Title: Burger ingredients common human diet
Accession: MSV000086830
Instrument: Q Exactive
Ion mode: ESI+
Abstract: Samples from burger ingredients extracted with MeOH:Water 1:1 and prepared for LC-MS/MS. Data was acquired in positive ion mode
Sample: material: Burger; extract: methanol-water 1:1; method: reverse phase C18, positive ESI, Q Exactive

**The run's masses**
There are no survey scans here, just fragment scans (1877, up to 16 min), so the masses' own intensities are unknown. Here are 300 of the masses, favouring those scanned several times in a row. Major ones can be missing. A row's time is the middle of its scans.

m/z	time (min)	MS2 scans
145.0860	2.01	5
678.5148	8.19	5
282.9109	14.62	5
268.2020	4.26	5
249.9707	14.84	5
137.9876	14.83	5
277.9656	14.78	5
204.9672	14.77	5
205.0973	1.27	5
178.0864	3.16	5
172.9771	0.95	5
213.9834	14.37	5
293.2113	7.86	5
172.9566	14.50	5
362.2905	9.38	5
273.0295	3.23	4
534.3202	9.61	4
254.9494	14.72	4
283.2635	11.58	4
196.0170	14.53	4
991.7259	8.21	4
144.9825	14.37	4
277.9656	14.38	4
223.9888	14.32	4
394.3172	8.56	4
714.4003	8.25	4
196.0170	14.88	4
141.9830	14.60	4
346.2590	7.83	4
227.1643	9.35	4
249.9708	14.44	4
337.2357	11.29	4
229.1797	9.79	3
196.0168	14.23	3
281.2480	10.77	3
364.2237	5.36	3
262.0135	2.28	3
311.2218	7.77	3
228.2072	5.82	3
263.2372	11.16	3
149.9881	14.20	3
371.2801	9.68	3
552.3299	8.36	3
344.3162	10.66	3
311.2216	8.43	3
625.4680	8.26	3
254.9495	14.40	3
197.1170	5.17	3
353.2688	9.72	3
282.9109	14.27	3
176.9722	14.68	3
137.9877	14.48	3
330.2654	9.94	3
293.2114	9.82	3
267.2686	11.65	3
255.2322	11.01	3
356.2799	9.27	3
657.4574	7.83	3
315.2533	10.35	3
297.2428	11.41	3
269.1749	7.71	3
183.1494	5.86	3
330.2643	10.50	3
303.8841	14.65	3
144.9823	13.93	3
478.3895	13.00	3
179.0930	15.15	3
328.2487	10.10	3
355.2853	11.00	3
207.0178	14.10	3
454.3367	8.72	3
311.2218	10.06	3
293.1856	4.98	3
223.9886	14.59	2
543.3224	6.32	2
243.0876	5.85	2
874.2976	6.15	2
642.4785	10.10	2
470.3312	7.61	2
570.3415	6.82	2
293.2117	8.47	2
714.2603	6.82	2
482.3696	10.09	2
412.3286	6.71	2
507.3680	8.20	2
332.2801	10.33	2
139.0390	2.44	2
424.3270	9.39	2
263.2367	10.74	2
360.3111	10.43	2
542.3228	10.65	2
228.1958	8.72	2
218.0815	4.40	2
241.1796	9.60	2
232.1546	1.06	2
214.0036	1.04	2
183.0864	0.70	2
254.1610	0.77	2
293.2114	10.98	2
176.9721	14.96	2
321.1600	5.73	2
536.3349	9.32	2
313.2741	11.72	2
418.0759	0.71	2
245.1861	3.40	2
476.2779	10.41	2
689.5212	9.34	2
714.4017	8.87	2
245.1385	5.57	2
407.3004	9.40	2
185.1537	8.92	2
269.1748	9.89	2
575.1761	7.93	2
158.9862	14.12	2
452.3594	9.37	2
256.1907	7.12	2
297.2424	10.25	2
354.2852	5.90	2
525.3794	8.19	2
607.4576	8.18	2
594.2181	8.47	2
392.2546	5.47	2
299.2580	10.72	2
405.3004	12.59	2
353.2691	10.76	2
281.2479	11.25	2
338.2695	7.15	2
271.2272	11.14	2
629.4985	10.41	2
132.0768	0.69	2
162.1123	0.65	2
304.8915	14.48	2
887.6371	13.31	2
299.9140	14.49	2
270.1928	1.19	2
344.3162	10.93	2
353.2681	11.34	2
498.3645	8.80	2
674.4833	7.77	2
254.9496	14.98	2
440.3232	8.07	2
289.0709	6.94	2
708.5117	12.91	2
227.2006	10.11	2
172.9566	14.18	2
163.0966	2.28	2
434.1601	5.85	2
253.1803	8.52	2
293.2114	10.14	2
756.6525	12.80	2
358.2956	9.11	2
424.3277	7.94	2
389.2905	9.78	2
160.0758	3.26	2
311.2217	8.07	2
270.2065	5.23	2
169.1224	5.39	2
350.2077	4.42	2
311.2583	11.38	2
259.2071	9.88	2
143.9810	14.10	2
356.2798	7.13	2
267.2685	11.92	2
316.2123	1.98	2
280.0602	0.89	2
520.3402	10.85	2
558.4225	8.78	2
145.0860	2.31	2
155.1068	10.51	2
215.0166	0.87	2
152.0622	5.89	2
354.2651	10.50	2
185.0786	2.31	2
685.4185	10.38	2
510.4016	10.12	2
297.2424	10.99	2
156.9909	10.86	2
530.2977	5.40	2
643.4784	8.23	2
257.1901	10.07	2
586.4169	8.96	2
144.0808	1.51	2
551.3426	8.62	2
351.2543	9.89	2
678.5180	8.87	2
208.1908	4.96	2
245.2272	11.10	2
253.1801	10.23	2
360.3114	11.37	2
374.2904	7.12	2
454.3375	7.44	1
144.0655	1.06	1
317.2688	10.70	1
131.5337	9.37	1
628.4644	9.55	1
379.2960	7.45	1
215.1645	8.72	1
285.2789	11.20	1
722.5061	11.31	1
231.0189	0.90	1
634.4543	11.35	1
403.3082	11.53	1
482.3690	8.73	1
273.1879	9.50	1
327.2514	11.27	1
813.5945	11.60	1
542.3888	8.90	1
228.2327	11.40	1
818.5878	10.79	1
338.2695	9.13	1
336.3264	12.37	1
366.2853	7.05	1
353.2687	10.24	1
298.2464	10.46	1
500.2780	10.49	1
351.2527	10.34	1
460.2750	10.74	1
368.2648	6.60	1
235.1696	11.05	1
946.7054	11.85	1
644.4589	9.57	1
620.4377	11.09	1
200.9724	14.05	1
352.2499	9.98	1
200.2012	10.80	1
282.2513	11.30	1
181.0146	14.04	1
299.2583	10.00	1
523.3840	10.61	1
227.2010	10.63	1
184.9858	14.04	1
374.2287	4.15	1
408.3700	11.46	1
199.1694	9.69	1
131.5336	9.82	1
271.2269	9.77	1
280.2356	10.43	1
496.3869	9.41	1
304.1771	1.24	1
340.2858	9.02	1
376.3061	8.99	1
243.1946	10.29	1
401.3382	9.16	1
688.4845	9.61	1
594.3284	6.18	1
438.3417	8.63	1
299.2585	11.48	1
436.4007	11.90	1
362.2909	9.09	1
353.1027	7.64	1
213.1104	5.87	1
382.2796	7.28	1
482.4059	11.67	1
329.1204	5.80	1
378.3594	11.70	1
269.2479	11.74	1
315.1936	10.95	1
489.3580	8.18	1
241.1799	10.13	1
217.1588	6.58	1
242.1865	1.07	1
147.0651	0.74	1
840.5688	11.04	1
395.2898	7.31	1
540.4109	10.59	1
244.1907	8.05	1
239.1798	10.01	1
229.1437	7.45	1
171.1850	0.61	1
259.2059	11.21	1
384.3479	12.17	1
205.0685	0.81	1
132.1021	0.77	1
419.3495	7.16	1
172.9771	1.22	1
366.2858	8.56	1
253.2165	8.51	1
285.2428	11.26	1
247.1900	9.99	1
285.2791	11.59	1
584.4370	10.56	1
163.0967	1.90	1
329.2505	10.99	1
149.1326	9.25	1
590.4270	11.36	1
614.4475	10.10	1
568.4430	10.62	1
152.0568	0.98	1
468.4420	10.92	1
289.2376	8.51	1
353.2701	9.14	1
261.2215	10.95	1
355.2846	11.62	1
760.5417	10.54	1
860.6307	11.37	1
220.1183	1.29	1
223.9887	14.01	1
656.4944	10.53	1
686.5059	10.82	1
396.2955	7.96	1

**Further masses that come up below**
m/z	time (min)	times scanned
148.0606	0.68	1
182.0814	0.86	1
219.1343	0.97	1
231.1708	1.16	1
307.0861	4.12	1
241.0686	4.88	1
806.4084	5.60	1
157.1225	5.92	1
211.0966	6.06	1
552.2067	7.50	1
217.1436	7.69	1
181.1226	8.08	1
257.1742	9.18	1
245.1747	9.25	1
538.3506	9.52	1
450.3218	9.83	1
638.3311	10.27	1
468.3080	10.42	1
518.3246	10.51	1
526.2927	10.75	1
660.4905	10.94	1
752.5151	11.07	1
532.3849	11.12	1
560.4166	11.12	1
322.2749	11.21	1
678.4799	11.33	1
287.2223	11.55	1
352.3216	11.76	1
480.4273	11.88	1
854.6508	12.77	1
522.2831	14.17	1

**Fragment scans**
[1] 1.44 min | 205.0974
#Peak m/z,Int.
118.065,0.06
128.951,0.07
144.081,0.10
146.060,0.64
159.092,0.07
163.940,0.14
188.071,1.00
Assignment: C11H12N2O2, seen as [M+H]+. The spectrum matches Tryptophan, OC(=O)C(N)Cc1c[nH]c2ccccc12 (MSI level 2). Ambiguous: O=C(O)CNCc1c[nH]c2ccccc12 fits too.
Annotated peaks:
118.065 C8H8N+ (loss of C3H5NO2)
144.081 C10H10N+ (loss of CH3NO2)
146.060 C9H8NO+ (loss of C2H5NO)
159.092 C10H11N2+ (loss of CH2O2)
188.071 C11H10NO2+ (loss of NH3)

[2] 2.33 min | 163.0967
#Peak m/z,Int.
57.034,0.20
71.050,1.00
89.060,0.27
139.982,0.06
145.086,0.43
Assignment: [M+H]+ of C7H14O4, probably 1-butyrylglycerol, CCCC(=O)OCC(O)CO.
Annotated peaks:
57.034 C3H5O+
71.050 C4H7O+ (*C(=O)CCC)
89.060 C4H9O2+ (*OC(=O)CCC)
145.086 C7H13O3+ (loss of H2O)
Candidates for C7H14O4 [M+H]+, with the chance of each:
1-butyrylglycerol, CCCC(=O)OCC(O)CO, p=0.77
something else, p=0.23

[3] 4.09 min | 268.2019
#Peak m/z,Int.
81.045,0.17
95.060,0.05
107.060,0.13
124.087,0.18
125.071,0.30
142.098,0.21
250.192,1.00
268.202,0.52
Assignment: [M+H]+ of C14H25N3O2; best candidate, uncertain: CCCCCCCC(=O)NC(CO)Cc1cnc[nH]1.
Annotated peaks:
81.045 C4H5N2+
95.060 C5H7N2+
107.060 C6H7N2+
124.087 C6H10N3+
125.071 C6H9N2O+
142.098 C6H12N3O+
250.192 C14H24N3O+ (loss of H2O)
268.202 precursor
Candidates for C14H25N3O2 [M+H]+, with the chance of each:
CCCCCCCC(=O)NC(CO)Cc1cnc[nH]1, p=0.63
something else, p=0.37

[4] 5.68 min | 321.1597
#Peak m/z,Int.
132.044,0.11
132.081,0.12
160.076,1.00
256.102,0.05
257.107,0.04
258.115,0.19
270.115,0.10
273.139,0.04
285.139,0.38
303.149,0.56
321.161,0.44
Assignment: [M+H]+ of C20H20N2O2; best candidate, uncertain: OCCc1c(-c2[nH]c3ccccc3c2CCO)[nH]c2ccccc12.
Annotated peaks:
132.044 C8H6NO+
132.081 C9H10N+
160.076 C10H10NO+
257.107 C18H13N2+
258.115 C18H14N2+•
273.139 C19H17N2+ (loss of CH4O2)
285.139 C20H17N2+ (loss of 2 H2O)
303.149 C20H19N2O+ (loss of H2O)
321.161 precursor
Candidates for C20H20N2O2 [M+H]+, with the chance of each:
OCCc1c(-c2[nH]c3ccccc3c2CCO)[nH]c2ccccc12, p=0.53
CC(O)(c1[nH]c2ccccc2c1CCO)c1c[nH]c2ccccc12 (in silico), p=0.03
something else, p=0.44

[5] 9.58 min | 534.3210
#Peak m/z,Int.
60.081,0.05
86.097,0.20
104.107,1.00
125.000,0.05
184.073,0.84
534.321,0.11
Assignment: Probably PC 18:2, C26H48NO8P, as [M+H]+.
Annotated peaks:
60.081 C3H10N+
86.097 C5H12N+
104.107 C5H14NO+
125.000 C2H6O4P+
184.073 C5H15NO4P+
534.321 precursor

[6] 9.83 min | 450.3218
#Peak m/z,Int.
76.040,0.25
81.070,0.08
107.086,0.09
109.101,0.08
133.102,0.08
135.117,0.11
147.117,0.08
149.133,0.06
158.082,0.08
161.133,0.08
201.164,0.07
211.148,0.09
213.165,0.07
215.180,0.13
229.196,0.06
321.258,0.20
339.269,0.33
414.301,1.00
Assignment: [M+H]+ of C26H43NO5: Glycoursodeoxycholic acid, CC(CCC(=O)NCC(=O)O)C1CCC2C3C(O)CC4CC(O)CCC4(C)C3CCC12C, or an isomer much like it.
Annotated peaks:
76.040 C2H6NO2+
81.070 C6H9+
107.086 C8H11+
109.101 C8H13+
133.102 C10H13+
135.117 C10H15+
147.117 C11H15+
149.133 C11H17+
158.082 C7H12NO3+
161.133 C12H17+
201.164 C15H21+
211.148 C16H19+
213.165 C16H21+
215.180 C16H23+
229.196 C17H25+
321.258 C24H33+
339.269 C24H35O+
414.301 C26H40NO3+ (loss of 2 H2O)

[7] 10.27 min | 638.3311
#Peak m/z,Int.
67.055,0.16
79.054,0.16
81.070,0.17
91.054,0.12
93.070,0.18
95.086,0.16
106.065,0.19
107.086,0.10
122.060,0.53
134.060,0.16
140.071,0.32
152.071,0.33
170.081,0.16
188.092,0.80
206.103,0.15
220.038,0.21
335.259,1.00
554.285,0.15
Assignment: [M+H]+ of C29H52NO12P; a weak lead is Hexosyl LPE 18:3, CCC=CCC=CCC=CCCCCCCCC(=O)OC(CO)COP(=O)(O)OCCNC1OC(CO)C(O)C(O)C1O or something close to it. Likely class: Glycerophospholipids.
Annotated peaks:
67.055 C5H7+
79.054 C6H7+
81.070 C6H9+
91.054 C7H7+
93.070 C7H9+
95.086 C7H11+
106.065 C7H8N+
107.086 C8H11+
122.060 C7H8NO+
134.060 C8H8NO+
140.071 C7H10NO2+
152.071 C8H10NO2+
170.081 C8H12NO3+
188.092 C8H14NO4+
206.103 C8H16NO5+
220.038 C7H11NO5P+
335.259 C21H35O3+

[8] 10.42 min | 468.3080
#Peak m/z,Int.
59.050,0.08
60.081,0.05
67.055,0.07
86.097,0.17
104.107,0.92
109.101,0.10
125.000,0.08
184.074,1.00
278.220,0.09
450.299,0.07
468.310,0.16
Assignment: Fragments are those of a lysophosphatidylcholine. Mass fits LPC 14:0, C22H46NO7P, as [M+H]+. Branching and the place of the chain on the backbone are not determined.
Annotated peaks:
59.050 C3H7O+
60.081 C3H10N+
67.055 C5H7+
86.097 C5H12N+
104.107 C5H14NO+
109.101 C8H13+
125.000 C2H6O4P+
184.074 C5H15NO4P+
450.299 C22H45NO6P+ (loss of H2O)
468.310 precursor

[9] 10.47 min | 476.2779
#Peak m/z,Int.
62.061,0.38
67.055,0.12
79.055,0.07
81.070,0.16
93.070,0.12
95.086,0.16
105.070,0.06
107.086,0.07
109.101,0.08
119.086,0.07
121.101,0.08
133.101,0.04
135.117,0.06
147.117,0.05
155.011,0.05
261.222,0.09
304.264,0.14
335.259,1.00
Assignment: [M+H]+ of LPE 18:3, C23H42NO7P (rule-based lipid annotation). Double-bond position and branching are not determined.
Annotated peaks:
62.061 C2H8NO+
67.055 C5H7+
79.055 C6H7+
81.070 C6H9+
93.070 C7H9+
95.086 C7H11+
105.070 C8H9+
107.086 C8H11+
109.101 C8H13+
119.086 C9H11+
121.101 C9H13+
133.101 C10H13+
135.117 C10H15+
147.117 C11H15+
155.011 C3H8O5P+
261.222 C18H29O+
304.264 C20H34NO+
335.259 C21H35O3+

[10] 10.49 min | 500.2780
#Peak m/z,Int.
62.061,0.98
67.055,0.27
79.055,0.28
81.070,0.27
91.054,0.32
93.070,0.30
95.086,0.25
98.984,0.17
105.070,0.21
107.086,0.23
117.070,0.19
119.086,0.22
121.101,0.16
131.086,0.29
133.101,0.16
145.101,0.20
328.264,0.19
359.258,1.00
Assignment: [M+H]+ of LPE 20:5, C25H42NO7P (rule-based lipid annotation).
Annotated peaks:
62.061 C2H8NO+
67.055 C5H7+
79.055 C6H7+
81.070 C6H9+
91.054 C7H7+
93.070 C7H9+
95.086 C7H11+
98.984 H4O4P+
105.070 C8H9+
107.086 C8H11+
117.070 C9H9+
119.086 C9H11+
121.101 C9H13+
131.086 C10H11+
133.101 C10H13+
145.101 C11H13+
328.264 C22H34NO+
359.258 C23H35O3+

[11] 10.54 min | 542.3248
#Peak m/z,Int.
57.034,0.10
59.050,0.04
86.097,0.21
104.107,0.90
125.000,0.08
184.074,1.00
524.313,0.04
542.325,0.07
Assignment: Lipid: LPC 20:5 (C28H48NO7P, [M+H]+).
Annotated peaks:
57.034 C3H5O+
59.050 C3H7O+
86.097 C5H12N+
104.107 C5H14NO+
125.000 C2H6O4P+
184.074 C5H15NO4P+
524.313 C28H47NO6P+ (loss of H2O)
542.325 precursor

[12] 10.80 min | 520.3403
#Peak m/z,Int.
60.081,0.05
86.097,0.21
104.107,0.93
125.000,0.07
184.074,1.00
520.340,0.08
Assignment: Lipid: LPC 18:2 (C26H50NO7P, [M+H]+).
Annotated peaks:
60.081 C3H10N+
86.097 C5H12N+
104.107 C5H14NO+
125.000 C2H6O4P+
184.074 C5H15NO4P+
520.340 precursor

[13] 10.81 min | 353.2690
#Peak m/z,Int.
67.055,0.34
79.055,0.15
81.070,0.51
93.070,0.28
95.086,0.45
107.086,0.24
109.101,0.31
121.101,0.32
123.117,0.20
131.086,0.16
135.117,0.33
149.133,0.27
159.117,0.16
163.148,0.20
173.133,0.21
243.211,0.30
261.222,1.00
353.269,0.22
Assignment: A weak lead: MG 18:3, C21H36O4, [M+H]+.
Annotated peaks:
67.055 C5H7+
79.055 C6H7+
81.070 C6H9+
93.070 C7H9+
95.086 C7H11+
107.086 C8H11+
109.101 C8H13+
121.101 C9H13+
123.117 C9H15+
131.086 C10H11+
135.117 C10H15+
149.133 C11H17+
159.117 C12H15+
163.148 C12H19+
173.133 C13H17+
243.211 C18H27+
261.222 C18H29O+ (loss of C3H8O3)
353.269 precursor

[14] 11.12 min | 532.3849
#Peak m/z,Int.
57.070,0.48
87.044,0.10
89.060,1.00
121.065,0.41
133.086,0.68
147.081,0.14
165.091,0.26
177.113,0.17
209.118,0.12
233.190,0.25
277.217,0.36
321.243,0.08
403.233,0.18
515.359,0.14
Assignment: [M+NH4]+ of C28H50O8, probably CC(C)(C)CC(C)(C)c1ccc(OCCOCCOCCOCCOCCOCCOCCO)cc1.
Annotated peaks:
57.070 C4H9+ (*C(C)(C)C)
87.044 C4H7O2+
121.065 C8H9O+
147.081 C10H11O+
165.091 C10H13O2+
209.118 C12H17O3+
233.190 C16H25O+ (*CCOc1ccc(C(C)(C)CC(C)(C)C)cc1)
277.217 C18H29O2+ (*CCOCCOc1ccc(C(C)(C)CC(C)(C)C)cc1)
403.233 C20H35O8+ (*c1ccc(OCCOCCOCCOCCOCCOCCOCCO)cc1)
515.359 C28H51O8+ (loss of NH3)
Candidates for C28H50O8 [M+NH4]+, with the chance of each:
CC(C)(C)CC(C)(C)c1ccc(OCCOCCOCCOCCOCCOCCOCCO)cc1, p=0.77
something else, p=0.23

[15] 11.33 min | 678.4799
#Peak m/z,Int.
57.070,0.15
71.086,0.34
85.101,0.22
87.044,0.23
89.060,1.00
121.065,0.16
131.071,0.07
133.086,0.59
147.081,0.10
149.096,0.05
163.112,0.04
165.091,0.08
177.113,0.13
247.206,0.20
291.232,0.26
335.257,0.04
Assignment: [M+NH4]+ of C35H64O11; a weak lead is CCCCCCCCCc1ccc(OCCOCCOCCOCCOCCOCCOCCOCCOCCOCCO)cc1 or something close to it.
Annotated peaks:
57.070 C4H9+
71.086 C5H11+
85.101 C6H13+
87.044 C4H7O2+
89.060 C4H9O2+
121.065 C8H9O+
131.071 C6H11O3+
133.086 C6H13O3+
147.081 C10H11O+
149.096 C10H13O+
163.112 C11H15O+
165.091 C10H13O2+
177.113 C8H17O4+
247.206 C17H27O+
291.232 C19H31O2+
Candidates for C35H64O11 [M+NH4]+, with the chance of each:
CCCCCCCCCc1ccc(OCCOCCOCCOCCOCCOCCOCCOCCOCCOCCO)cc1, p=0.18
CCCCCCC(C)(C)c1ccc(OCCOCCOCCOCCOCCOCCOCCOCCOCCOCCO)cc1, p=0.14
CC(C)CC(C)CC(C)c1ccc(OCCOCCOCCOCCOCCOCCOCCOCCOCCOCCO)cc1, p=0.06
something else, p=0.62

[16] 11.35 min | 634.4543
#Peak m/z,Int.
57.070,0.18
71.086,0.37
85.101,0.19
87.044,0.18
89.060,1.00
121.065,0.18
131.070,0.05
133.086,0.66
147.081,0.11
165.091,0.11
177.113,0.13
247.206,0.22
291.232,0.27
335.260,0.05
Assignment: C33H60O10, seen as [M+NH4]+. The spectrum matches Nonoxynol-9, C(COCCO)OCCOCCOCCOCCOCCOCCOCCOc1ccc(CCCCCCCCC)cc1 (MSI level 2).
Annotated peaks:
57.070 C4H9+ (*CCCC)
71.086 C5H11+ (*CCCCC)
85.101 C6H13+ (*CCCCCC)
87.044 C4H7O2+
89.060 C4H9O2+ (*CCOCCO)
121.065 C8H9O+
131.070 C6H11O3+
133.086 C6H13O3+ (*CCOCCOCCO)
147.081 C10H11O+
165.091 C10H13O2+
177.113 C8H17O4+ (*CCOCCOCCOCCO)
247.206 C17H27O+ (*CCOc1ccc(CCCCCCCCC)cc1)
291.232 C19H31O2+ (*CCOCCOc1ccc(CCCCCCCCC)cc1)
335.260 C21H35O3+ (*CCOCCOCCOc1ccc(CCCCCCCCC)cc1)

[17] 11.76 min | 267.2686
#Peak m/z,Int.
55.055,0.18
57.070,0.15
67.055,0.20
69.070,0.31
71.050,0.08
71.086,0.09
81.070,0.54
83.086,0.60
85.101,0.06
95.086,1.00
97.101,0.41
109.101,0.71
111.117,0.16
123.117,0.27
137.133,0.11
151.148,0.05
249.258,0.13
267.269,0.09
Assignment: A weak lead: FOH 18:2, C18H34O, [M+H]+.
Annotated peaks:
55.055 C4H7+
57.070 C4H9+
67.055 C5H7+
69.070 C5H9+
71.050 C4H7O+
71.086 C5H11+
81.070 C6H9+
83.086 C6H11+
85.101 C6H13+
95.086 C7H11+
97.101 C7H13+
109.101 C8H13+
111.117 C8H15+
123.117 C9H15+
137.133 C10H17+
151.148 C11H19+
249.258 C18H33+ (loss of H2O)
267.269 precursor

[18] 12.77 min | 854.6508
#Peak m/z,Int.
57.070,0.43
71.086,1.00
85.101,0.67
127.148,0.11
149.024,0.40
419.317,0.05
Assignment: [2M+NH4]+ of C26H42O4; a weak lead is Diisononyl phthalate, CC(C)CCCCCCOC(=O)c1ccccc1C(=O)OCCCCCCC(C)C or something close to it. Likely class: Benzene and substituted derivatives. This ion alone may not settle the call.
Annotated peaks:
57.070 C4H9+
71.086 C5H11+
85.101 C6H13+
127.148 C9H19+
149.024 C8H5O3+
419.317 C26H43O4+

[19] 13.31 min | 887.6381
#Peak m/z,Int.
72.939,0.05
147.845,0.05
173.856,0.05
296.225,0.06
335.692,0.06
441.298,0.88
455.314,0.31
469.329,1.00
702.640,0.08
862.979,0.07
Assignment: [2M+Na]+ of C27H44O4; a weak lead is 2-O-(8-methylnonyl) 1-O-nonyl benzene-1,2-dicarboxylate, CCCCCCCCCOC(=O)c1ccccc1C(=O)OCCCCCCCC(C)C or something close to it. This ion alone may not settle the call.
Annotated peaks:
441.298 C26H42NaO4+
455.314 C27H44NaO4+
469.329 C28H46NaO4+

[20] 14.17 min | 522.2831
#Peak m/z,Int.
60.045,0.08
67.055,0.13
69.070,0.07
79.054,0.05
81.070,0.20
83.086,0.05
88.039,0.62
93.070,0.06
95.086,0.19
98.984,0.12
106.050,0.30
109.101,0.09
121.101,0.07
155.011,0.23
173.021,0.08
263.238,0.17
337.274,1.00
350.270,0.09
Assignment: A weak lead: LPS 18:2, C24H44NO9P, [M+H]+.
Annotated peaks:
60.045 C2H6NO+
67.055 C5H7+
69.070 C5H9+
79.054 C6H7+
81.070 C6H9+
83.086 C6H11+
88.039 C3H6NO2+
93.070 C7H9+
95.086 C7H11+
98.984 H4O4P+
106.050 C3H8NO3+
109.101 C8H13+
121.101 C9H13+
155.011 C3H8O5P+
173.021 C3H10O6P+
263.238 C18H31O+
337.274 C21H37O3+
350.270 C21H36NO3+

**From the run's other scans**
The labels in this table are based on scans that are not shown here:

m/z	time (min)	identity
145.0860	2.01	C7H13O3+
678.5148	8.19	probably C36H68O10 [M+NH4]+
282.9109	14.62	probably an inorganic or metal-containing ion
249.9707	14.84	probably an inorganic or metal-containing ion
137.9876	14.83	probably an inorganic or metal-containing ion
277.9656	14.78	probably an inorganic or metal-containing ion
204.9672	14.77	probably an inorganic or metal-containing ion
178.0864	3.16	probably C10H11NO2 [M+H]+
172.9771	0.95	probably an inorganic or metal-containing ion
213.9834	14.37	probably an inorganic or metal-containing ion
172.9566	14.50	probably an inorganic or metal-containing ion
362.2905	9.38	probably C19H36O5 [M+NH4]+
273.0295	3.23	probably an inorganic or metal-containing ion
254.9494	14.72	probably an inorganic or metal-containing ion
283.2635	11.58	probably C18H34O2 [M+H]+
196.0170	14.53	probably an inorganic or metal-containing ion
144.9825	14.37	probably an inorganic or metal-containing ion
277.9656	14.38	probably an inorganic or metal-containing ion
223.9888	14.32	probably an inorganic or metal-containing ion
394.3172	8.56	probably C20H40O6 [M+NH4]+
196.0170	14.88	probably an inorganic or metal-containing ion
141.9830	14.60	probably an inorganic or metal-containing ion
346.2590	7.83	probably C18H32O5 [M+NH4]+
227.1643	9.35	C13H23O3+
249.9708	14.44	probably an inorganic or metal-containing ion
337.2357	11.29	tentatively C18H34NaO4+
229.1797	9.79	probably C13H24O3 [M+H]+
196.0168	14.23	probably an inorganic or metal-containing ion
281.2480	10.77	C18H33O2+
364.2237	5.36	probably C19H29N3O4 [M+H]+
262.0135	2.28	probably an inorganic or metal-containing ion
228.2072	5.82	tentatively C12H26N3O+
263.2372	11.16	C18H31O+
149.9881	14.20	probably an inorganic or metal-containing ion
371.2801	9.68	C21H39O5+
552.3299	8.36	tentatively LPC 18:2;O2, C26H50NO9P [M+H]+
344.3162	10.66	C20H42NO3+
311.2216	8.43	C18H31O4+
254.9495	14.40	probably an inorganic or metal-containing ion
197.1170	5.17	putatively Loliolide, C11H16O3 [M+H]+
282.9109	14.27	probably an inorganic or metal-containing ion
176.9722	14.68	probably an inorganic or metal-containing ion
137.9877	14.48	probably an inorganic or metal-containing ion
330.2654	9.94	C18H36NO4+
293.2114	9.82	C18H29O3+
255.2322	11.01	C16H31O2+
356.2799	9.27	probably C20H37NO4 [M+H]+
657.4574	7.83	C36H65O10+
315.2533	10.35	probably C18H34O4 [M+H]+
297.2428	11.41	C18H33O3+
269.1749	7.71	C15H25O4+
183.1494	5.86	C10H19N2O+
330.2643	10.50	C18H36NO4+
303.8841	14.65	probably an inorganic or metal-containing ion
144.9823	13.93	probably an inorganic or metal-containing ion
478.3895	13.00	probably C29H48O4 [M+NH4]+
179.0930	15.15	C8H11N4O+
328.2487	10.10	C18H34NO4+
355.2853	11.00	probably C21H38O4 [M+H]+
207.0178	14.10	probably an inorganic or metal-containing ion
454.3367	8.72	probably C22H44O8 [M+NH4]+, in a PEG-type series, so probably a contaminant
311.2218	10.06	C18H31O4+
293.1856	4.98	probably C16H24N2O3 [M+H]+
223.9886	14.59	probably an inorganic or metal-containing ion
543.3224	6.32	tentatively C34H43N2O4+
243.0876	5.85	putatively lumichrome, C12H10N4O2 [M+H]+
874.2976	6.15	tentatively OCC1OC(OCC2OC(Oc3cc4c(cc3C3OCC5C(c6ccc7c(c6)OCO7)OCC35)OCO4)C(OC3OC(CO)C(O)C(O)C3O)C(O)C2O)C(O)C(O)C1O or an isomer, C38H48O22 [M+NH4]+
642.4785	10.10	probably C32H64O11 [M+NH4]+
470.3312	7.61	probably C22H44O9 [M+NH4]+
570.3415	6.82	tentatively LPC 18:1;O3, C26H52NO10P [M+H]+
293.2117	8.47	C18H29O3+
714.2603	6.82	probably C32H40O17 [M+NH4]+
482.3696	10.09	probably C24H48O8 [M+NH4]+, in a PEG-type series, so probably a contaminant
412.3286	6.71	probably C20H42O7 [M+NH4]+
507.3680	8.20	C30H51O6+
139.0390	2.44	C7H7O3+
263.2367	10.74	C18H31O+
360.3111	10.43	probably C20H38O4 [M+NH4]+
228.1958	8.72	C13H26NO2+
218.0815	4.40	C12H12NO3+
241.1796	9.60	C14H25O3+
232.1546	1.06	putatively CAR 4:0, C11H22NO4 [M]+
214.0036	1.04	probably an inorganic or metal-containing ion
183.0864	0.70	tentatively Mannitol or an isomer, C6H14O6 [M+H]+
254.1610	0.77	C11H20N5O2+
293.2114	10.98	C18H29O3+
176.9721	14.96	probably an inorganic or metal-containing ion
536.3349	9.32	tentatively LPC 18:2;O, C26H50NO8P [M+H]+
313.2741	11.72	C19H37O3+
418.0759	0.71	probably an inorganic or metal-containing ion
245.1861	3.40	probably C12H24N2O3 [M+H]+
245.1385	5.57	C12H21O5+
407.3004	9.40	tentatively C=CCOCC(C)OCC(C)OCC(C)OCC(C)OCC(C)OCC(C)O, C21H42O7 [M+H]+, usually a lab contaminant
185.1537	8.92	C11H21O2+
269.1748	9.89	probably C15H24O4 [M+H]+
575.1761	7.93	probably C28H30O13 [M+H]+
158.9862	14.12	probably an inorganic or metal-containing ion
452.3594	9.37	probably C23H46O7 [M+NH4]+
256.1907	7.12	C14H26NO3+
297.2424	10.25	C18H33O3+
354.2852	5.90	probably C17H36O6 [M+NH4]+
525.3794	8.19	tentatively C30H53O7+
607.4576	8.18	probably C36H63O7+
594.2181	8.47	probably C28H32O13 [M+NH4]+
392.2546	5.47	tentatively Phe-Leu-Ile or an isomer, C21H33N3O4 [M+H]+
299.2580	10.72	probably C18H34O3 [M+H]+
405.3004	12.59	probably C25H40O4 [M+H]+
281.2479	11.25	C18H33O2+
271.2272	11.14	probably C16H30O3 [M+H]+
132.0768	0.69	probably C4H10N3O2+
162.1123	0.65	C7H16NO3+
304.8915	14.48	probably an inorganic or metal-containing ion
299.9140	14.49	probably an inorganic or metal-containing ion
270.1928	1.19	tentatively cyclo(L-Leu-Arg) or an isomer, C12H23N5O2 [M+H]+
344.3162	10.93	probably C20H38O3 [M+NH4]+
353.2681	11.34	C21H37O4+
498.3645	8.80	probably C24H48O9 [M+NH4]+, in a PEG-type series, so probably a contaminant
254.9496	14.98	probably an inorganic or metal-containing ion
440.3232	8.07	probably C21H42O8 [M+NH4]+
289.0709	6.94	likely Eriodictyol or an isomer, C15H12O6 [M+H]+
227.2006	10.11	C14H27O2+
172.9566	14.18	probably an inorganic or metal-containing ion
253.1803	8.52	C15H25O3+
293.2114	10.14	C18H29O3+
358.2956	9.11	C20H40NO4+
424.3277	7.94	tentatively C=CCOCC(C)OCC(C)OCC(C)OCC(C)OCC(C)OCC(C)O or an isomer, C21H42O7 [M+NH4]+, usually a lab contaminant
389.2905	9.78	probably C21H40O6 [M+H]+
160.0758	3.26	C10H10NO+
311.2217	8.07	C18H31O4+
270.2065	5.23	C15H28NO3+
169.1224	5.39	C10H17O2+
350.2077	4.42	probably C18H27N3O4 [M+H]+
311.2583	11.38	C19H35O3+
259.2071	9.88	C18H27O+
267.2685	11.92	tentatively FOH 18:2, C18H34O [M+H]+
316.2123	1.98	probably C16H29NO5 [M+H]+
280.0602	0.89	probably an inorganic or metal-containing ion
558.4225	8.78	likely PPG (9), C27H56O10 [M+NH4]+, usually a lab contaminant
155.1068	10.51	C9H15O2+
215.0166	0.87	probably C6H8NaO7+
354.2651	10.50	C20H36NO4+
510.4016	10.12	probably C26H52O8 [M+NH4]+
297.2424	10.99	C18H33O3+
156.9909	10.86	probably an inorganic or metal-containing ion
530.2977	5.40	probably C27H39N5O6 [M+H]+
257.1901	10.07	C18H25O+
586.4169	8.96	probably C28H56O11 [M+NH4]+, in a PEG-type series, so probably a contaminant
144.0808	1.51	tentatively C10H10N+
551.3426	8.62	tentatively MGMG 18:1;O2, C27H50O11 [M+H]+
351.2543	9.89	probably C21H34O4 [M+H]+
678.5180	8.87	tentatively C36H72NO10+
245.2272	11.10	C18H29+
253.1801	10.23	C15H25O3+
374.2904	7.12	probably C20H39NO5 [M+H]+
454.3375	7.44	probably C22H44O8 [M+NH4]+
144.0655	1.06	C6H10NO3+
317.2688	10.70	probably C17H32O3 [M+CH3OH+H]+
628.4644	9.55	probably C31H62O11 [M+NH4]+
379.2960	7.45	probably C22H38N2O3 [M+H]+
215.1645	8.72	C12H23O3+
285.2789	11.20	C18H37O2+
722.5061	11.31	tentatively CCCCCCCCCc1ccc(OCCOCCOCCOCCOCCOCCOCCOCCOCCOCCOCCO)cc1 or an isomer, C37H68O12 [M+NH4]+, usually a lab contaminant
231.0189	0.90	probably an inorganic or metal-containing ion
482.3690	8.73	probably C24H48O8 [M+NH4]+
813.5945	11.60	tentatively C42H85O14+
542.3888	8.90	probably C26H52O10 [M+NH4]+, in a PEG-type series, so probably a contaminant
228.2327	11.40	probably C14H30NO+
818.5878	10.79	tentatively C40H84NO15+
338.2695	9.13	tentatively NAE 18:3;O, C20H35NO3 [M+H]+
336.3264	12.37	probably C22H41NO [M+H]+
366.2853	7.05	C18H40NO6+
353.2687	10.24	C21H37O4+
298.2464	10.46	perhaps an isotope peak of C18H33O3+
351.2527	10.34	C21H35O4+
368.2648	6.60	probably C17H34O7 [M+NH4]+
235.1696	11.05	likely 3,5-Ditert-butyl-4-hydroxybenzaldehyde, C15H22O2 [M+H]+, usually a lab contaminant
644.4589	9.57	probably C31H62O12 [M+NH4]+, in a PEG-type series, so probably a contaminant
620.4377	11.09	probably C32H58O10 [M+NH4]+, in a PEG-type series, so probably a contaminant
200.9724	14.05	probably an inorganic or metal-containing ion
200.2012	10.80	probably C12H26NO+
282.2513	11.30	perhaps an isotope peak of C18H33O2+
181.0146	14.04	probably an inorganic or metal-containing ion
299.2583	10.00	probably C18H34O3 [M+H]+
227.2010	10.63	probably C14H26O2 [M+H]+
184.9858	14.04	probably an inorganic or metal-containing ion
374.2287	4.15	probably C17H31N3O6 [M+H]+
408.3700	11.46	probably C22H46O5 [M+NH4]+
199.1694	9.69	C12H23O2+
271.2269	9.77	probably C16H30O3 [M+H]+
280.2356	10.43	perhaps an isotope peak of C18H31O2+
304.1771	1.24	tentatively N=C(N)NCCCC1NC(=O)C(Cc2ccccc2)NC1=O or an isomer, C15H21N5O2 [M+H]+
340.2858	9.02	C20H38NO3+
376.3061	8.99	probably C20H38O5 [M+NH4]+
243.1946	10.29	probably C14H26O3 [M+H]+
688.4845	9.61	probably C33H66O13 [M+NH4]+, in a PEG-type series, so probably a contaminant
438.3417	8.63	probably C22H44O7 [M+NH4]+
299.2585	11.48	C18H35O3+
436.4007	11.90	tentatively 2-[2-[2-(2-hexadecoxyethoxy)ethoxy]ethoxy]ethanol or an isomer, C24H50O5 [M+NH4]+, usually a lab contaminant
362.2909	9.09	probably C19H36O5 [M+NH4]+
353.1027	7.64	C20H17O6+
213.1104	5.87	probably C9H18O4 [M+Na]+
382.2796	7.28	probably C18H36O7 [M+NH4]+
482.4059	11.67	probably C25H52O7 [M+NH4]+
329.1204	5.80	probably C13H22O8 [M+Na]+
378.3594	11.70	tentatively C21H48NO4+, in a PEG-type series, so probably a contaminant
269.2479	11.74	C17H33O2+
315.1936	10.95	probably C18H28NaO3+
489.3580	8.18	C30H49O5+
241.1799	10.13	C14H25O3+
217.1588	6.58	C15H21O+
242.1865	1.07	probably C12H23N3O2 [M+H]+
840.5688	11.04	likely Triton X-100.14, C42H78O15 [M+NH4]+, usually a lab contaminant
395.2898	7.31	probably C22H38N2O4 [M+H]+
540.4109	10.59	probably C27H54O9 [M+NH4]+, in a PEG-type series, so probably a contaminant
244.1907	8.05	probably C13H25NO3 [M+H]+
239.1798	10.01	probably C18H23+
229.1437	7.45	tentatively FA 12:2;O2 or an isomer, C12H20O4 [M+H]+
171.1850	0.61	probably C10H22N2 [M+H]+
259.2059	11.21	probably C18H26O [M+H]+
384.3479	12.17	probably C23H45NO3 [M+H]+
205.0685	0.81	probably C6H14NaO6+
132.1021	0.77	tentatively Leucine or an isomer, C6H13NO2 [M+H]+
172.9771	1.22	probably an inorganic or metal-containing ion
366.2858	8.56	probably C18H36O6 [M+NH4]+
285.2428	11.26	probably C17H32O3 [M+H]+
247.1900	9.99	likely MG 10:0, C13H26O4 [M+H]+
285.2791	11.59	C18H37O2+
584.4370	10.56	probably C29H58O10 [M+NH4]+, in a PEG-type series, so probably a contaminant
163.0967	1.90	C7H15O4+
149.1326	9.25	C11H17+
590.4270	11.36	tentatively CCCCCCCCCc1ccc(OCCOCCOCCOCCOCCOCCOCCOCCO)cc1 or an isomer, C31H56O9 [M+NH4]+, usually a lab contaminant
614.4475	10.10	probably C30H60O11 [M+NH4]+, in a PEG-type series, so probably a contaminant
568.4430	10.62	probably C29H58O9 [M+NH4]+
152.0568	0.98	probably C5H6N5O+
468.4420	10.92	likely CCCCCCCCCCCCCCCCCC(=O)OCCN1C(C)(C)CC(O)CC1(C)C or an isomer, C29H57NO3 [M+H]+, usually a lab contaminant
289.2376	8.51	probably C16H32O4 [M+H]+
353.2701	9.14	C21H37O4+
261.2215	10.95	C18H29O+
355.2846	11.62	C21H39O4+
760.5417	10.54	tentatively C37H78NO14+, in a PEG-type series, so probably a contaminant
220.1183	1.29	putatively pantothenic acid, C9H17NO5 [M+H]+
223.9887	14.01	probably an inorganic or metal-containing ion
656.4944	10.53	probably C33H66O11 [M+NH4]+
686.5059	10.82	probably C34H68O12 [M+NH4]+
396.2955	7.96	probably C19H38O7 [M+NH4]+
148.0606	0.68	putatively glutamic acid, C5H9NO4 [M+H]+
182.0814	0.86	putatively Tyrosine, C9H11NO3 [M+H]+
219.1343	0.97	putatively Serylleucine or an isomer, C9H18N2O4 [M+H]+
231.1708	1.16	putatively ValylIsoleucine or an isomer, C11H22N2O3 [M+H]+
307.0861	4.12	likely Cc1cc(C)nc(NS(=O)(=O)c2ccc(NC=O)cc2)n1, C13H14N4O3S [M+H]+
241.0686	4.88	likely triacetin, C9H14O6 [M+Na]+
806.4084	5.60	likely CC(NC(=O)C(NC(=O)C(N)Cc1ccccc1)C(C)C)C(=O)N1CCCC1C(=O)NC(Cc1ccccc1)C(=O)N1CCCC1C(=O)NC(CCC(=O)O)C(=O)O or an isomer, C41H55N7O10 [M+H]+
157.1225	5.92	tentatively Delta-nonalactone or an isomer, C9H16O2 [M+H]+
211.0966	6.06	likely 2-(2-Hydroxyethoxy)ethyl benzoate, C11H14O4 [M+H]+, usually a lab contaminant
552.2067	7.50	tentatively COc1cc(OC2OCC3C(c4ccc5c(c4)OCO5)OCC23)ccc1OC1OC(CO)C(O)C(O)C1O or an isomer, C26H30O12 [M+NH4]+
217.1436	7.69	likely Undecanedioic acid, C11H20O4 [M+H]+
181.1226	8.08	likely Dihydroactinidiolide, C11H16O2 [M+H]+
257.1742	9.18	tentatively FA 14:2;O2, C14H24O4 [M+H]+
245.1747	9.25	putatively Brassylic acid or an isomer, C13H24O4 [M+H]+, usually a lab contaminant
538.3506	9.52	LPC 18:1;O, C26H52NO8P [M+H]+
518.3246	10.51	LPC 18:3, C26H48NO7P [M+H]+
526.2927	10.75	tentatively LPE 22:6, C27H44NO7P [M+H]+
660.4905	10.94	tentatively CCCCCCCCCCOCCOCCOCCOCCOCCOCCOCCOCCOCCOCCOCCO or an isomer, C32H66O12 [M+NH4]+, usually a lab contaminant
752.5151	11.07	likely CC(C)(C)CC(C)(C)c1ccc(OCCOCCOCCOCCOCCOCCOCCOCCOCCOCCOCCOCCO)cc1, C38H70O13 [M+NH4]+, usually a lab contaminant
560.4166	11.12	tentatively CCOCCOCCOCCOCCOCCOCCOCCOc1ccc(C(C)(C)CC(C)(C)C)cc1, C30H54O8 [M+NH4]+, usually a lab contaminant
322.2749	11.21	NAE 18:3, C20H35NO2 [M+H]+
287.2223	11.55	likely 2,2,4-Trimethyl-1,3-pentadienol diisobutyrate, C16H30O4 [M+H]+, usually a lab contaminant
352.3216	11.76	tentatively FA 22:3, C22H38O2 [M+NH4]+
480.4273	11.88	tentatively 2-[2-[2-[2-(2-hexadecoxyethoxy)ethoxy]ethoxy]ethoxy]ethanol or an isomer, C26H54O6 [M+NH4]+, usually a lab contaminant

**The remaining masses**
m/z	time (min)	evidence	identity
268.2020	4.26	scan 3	tentatively CCCCCCCC(=O)NC(CO)Cc1cnc[nH]1, C14H25N3O2 [M+H]+
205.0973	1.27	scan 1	putatively Tryptophan or an isomer, C11H12N2O2 [M+H]+
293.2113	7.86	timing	probably [M+H-2H2O]+ of the molecule that gives 346.2590 (C18H32O5)
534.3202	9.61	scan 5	likely PC 18:2, C26H48NO8P [M+H]+
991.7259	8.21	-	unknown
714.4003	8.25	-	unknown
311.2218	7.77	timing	probably [M+H-H2O]+ of the molecule that gives 346.2590 (C18H32O5)
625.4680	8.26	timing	probably [M+H-2H2O]+ of the molecule that gives 678.5148 (C36H68O10)
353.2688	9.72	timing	probably [M+H-2H2O]+ of the molecule that gives 389.2905 (C21H40O6)
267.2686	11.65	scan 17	tentatively FOH 18:2, C18H34O [M+H]+
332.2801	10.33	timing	probably [M+NH4]+ of the molecule that gives 315.2533 (C18H34O4)
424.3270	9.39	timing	probably [M+NH4]+ of the molecule that gives 407.3004 (tentatively C=CCOCC(C)OCC(C)OCC(C)OCC(C)OCC(C)OCC(C)O), usually a lab contaminant
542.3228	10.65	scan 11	LPC 20:5, C28H48NO7P [M+H]+
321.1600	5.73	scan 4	tentatively OCCc1c(-c2[nH]c3ccccc3c2CCO)[nH]c2ccccc12, C20H20N2O2 [M+H]+
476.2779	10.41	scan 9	LPE 18:3, C23H42NO7P [M+H]+
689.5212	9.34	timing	probably [2M+H]+ of the molecule that gives 362.2905 (C19H36O5)
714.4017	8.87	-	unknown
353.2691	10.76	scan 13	tentatively MG 18:3, C21H36O4 [M+H]+
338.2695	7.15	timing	probably [M+H-2H2O]+ of the molecule that gives 374.2904 (C20H39NO5)
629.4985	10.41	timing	probably [2M+H]+ of the molecule that gives 315.2533 (C18H34O4)
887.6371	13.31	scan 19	tentatively 2-O-(8-methylnonyl) 1-O-nonyl benzene-1,2-dicarboxylate or an isomer, C27H44O4 [2M+Na]+, usually a lab contaminant
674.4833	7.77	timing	probably [2M+NH4]+ of the molecule that gives 346.2590 (C18H32O5)
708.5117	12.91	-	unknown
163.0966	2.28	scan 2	likely 1-butyrylglycerol, C7H14O4 [M+H]+
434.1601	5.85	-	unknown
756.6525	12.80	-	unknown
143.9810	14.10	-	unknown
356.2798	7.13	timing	probably [M+H-H2O]+ of the molecule that gives 374.2904 (C20H39NO5)
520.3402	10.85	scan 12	LPC 18:2, C26H50NO7P [M+H]+
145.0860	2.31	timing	probably [M+H-H2O]+ of the molecule that gives 163.0966 (likely 1-butyrylglycerol)
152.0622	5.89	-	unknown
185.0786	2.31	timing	probably [M+Na]+ of the molecule that gives 163.0966 (likely 1-butyrylglycerol)
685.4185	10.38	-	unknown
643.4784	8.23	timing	probably [M+H-H2O]+ of the molecule that gives 678.5148 (C36H68O10)
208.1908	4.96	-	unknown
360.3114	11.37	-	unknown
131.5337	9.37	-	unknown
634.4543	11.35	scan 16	putatively Nonoxynol-9, C33H60O10 [M+NH4]+, usually a lab contaminant
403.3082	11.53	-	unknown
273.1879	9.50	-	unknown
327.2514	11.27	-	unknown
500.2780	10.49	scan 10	LPE 20:5, C25H42NO7P [M+H]+
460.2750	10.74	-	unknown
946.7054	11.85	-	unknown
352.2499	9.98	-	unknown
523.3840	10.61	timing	probably [M+H]+ of the molecule that gives 540.4109 (C27H54O9), in a PEG-type series, so probably a contaminant
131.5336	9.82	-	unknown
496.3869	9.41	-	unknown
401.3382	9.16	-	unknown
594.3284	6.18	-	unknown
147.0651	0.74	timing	probably [M+H-2H2O]+ of the molecule that gives 183.0864 (tentatively Mannitol or an isomer)
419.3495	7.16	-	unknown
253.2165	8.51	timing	probably [M+H-2H2O]+ of the molecule that gives 289.2376 (C16H32O4)
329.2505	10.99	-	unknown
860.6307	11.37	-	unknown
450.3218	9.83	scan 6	Glycoursodeoxycholic acid or an isomer, C26H43NO5 [M+H]+
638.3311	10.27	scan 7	tentatively Hexosyl LPE 18:3 or an isomer, C29H52NO12P [M+H]+
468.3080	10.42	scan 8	LPC 14:0, C22H46NO7P [M+H]+
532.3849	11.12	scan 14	likely CC(C)(C)CC(C)(C)c1ccc(OCCOCCOCCOCCOCCOCCOCCO)cc1, C28H50O8 [M+NH4]+, usually a lab contaminant
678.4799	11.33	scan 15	tentatively CCCCCCCCCc1ccc(OCCOCCOCCOCCOCCOCCOCCOCCOCCOCCO)cc1 or an isomer, C35H64O11 [M+NH4]+, usually a lab contaminant
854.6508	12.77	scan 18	tentatively Diisononyl phthalate or an isomer, C26H42O4 [2M+NH4]+, usually a lab contaminant
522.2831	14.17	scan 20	tentatively LPS 18:2, C24H44NO9P [M+H]+

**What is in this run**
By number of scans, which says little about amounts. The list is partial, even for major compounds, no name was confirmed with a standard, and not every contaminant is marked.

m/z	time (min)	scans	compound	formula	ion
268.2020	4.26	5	tentatively CCCCCCCC(=O)NC(CO)Cc1cnc[nH]1	C14H25N3O2	[M+H]+
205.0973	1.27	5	putatively Tryptophan or an isomer	C11H12N2O2	[M+H]+
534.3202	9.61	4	likely PC 18:2	C26H48NO8P	[M+H]+
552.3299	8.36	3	tentatively LPC 18:2;O2	C26H50NO9P	[M+H]+
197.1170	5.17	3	putatively Loliolide	C11H16O3	[M+H]+
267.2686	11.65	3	tentatively FOH 18:2	C18H34O	[M+H]+
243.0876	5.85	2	putatively lumichrome	C12H10N4O2	[M+H]+
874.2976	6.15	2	tentatively OCC1OC(OCC2OC(Oc3cc4c(cc3C3OCC5C(c6ccc7c(c6)OCO7)OCC35)OCO4)C(OC3OC(CO)C(O)C(O)C3O)C(O)C2O)C(O)C(O)C1O or an isomer	C38H48O22	[M+NH4]+
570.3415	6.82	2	tentatively LPC 18:1;O3	C26H52NO10P	[M+H]+
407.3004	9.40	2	tentatively C=CCOCC(C)OCC(C)OCC(C)OCC(C)OCC(C)OCC(C)O, usually a lab contaminant	C21H42O7	[M+H]+
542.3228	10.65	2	LPC 20:5	C28H48NO7P	[M+H]+
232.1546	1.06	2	putatively CAR 4:0	C11H22NO4	[M]+
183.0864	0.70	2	tentatively Mannitol or an isomer	C6H14O6	[M+H]+
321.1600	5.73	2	tentatively OCCc1c(-c2[nH]c3ccccc3c2CCO)[nH]c2ccccc12	C20H20N2O2	[M+H]+
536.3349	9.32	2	tentatively LPC 18:2;O	C26H50NO8P	[M+H]+
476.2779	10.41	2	LPE 18:3	C23H42NO7P	[M+H]+
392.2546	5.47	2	tentatively Phe-Leu-Ile or an isomer	C21H33N3O4	[M+H]+
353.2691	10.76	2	tentatively MG 18:3	C21H36O4	[M+H]+
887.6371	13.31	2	tentatively 2-O-(8-methylnonyl) 1-O-nonyl benzene-1,2-dicarboxylate or an isomer, usually a lab contaminant	C27H44O4	[2M+Na]+
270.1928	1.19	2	tentatively cyclo(L-Leu-Arg) or an isomer	C12H23N5O2	[M+H]+
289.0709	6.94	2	likely Eriodictyol or an isomer	C15H12O6	[M+H]+
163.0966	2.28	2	likely 1-butyrylglycerol	C7H14O4	[M+H]+
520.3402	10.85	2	LPC 18:2	C26H50NO7P	[M+H]+
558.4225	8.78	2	likely PPG (9), usually a lab contaminant	C27H56O10	[M+NH4]+
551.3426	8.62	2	tentatively MGMG 18:1;O2	C27H50O11	[M+H]+
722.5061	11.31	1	tentatively CCCCCCCCCc1ccc(OCCOCCOCCOCCOCCOCCOCCOCCOCCOCCOCCO)cc1 or an isomer, usually a lab contaminant	C37H68O12	[M+NH4]+
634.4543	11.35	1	putatively Nonoxynol-9, usually a lab contaminant	C33H60O10	[M+NH4]+
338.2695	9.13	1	tentatively NAE 18:3;O	C20H35NO3	[M+H]+
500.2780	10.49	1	LPE 20:5	C25H42NO7P	[M+H]+
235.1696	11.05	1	likely 3,5-Ditert-butyl-4-hydroxybenzaldehyde, usually a lab contaminant	C15H22O2	[M+H]+
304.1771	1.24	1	tentatively N=C(N)NCCCC1NC(=O)C(Cc2ccccc2)NC1=O or an isomer	C15H21N5O2	[M+H]+
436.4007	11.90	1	tentatively 2-[2-[2-(2-hexadecoxyethoxy)ethoxy]ethoxy]ethanol or an isomer, usually a lab contaminant	C24H50O5	[M+NH4]+
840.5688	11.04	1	likely Triton X-100.14, usually a lab contaminant	C42H78O15	[M+NH4]+
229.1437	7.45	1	tentatively FA 12:2;O2 or an isomer	C12H20O4	[M+H]+
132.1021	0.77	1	tentatively Leucine or an isomer	C6H13NO2	[M+H]+
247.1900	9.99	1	likely MG 10:0	C13H26O4	[M+H]+
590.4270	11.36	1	tentatively CCCCCCCCCc1ccc(OCCOCCOCCOCCOCCOCCOCCOCCO)cc1 or an isomer, usually a lab contaminant	C31H56O9	[M+NH4]+
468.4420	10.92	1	likely CCCCCCCCCCCCCCCCCC(=O)OCCN1C(C)(C)CC(O)CC1(C)C or an isomer, usually a lab contaminant	C29H57NO3	[M+H]+
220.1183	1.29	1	putatively pantothenic acid	C9H17NO5	[M+H]+
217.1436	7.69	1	likely Undecanedioic acid	C11H20O4	[M+H]+
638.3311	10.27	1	tentatively Hexosyl LPE 18:3 or an isomer	C29H52NO12P	[M+H]+
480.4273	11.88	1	tentatively 2-[2-[2-[2-(2-hexadecoxyethoxy)ethoxy]ethoxy]ethoxy]ethanol or an isomer, usually a lab contaminant	C26H54O6	[M+NH4]+
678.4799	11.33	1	tentatively CCCCCCCCCc1ccc(OCCOCCOCCOCCOCCOCCOCCOCCOCCOCCO)cc1 or an isomer, usually a lab contaminant	C35H64O11	[M+NH4]+
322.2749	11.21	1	NAE 18:3	C20H35NO2	[M+H]+
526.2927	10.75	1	tentatively LPE 22:6	C27H44NO7P	[M+H]+
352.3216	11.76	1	tentatively FA 22:3	C22H38O2	[M+NH4]+
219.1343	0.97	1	putatively Serylleucine or an isomer	C9H18N2O4	[M+H]+
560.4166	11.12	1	tentatively CCOCCOCCOCCOCCOCCOCCOCCOc1ccc(C(C)(C)CC(C)(C)C)cc1, usually a lab contaminant	C30H54O8	[M+NH4]+
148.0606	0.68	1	putatively glutamic acid	C5H9NO4	[M+H]+
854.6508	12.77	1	tentatively Diisononyl phthalate or an isomer, usually a lab contaminant	C26H42O4	[2M+NH4]+
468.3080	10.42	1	LPC 14:0	C22H46NO7P	[M+H]+
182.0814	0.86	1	putatively Tyrosine	C9H11NO3	[M+H]+
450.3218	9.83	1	Glycoursodeoxycholic acid or an isomer	C26H43NO5	[M+H]+
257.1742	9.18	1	tentatively FA 14:2;O2	C14H24O4	[M+H]+
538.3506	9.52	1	LPC 18:1;O	C26H52NO8P	[M+H]+
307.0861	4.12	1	likely Cc1cc(C)nc(NS(=O)(=O)c2ccc(NC=O)cc2)n1	C13H14N4O3S	[M+H]+
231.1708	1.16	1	putatively ValylIsoleucine or an isomer	C11H22N2O3	[M+H]+
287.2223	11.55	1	likely 2,2,4-Trimethyl-1,3-pentadienol diisobutyrate, usually a lab contaminant	C16H30O4	[M+H]+
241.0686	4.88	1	likely triacetin	C9H14O6	[M+Na]+
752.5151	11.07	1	likely CC(C)(C)CC(C)(C)c1ccc(OCCOCCOCCOCCOCCOCCOCCOCCOCCOCCOCCOCCO)cc1, usually a lab contaminant	C38H70O13	[M+NH4]+
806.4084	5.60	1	likely CC(NC(=O)C(NC(=O)C(N)Cc1ccccc1)C(C)C)C(=O)N1CCCC1C(=O)NC(Cc1ccccc1)C(=O)N1CCCC1C(=O)NC(CCC(=O)O)C(=O)O or an isomer	C41H55N7O10	[M+H]+
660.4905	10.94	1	tentatively CCCCCCCCCCOCCOCCOCCOCCOCCOCCOCCOCCOCCOCCOCCO or an isomer, usually a lab contaminant	C32H66O12	[M+NH4]+
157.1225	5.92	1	tentatively Delta-nonalactone or an isomer	C9H16O2	[M+H]+
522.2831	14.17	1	tentatively LPS 18:2	C24H44NO9P	[M+H]+
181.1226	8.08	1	likely Dihydroactinidiolide	C11H16O2	[M+H]+
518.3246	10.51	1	LPC 18:3	C26H48NO7P	[M+H]+
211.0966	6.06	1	likely 2-(2-Hydroxyethoxy)ethyl benzoate, usually a lab contaminant	C11H14O4	[M+H]+
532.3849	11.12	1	likely CC(C)(C)CC(C)(C)c1ccc(OCCOCCOCCOCCOCCOCCOCCO)cc1, usually a lab contaminant	C28H50O8	[M+NH4]+
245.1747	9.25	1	putatively Brassylic acid or an isomer, usually a lab contaminant	C13H24O4	[M+H]+
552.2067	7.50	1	tentatively COc1cc(OC2OCC3C(c4ccc5c(c4)OCO5)OCC23)ccc1OC1OC(CO)C(O)C(O)C1O or an isomer	C26H30O12	[M+NH4]+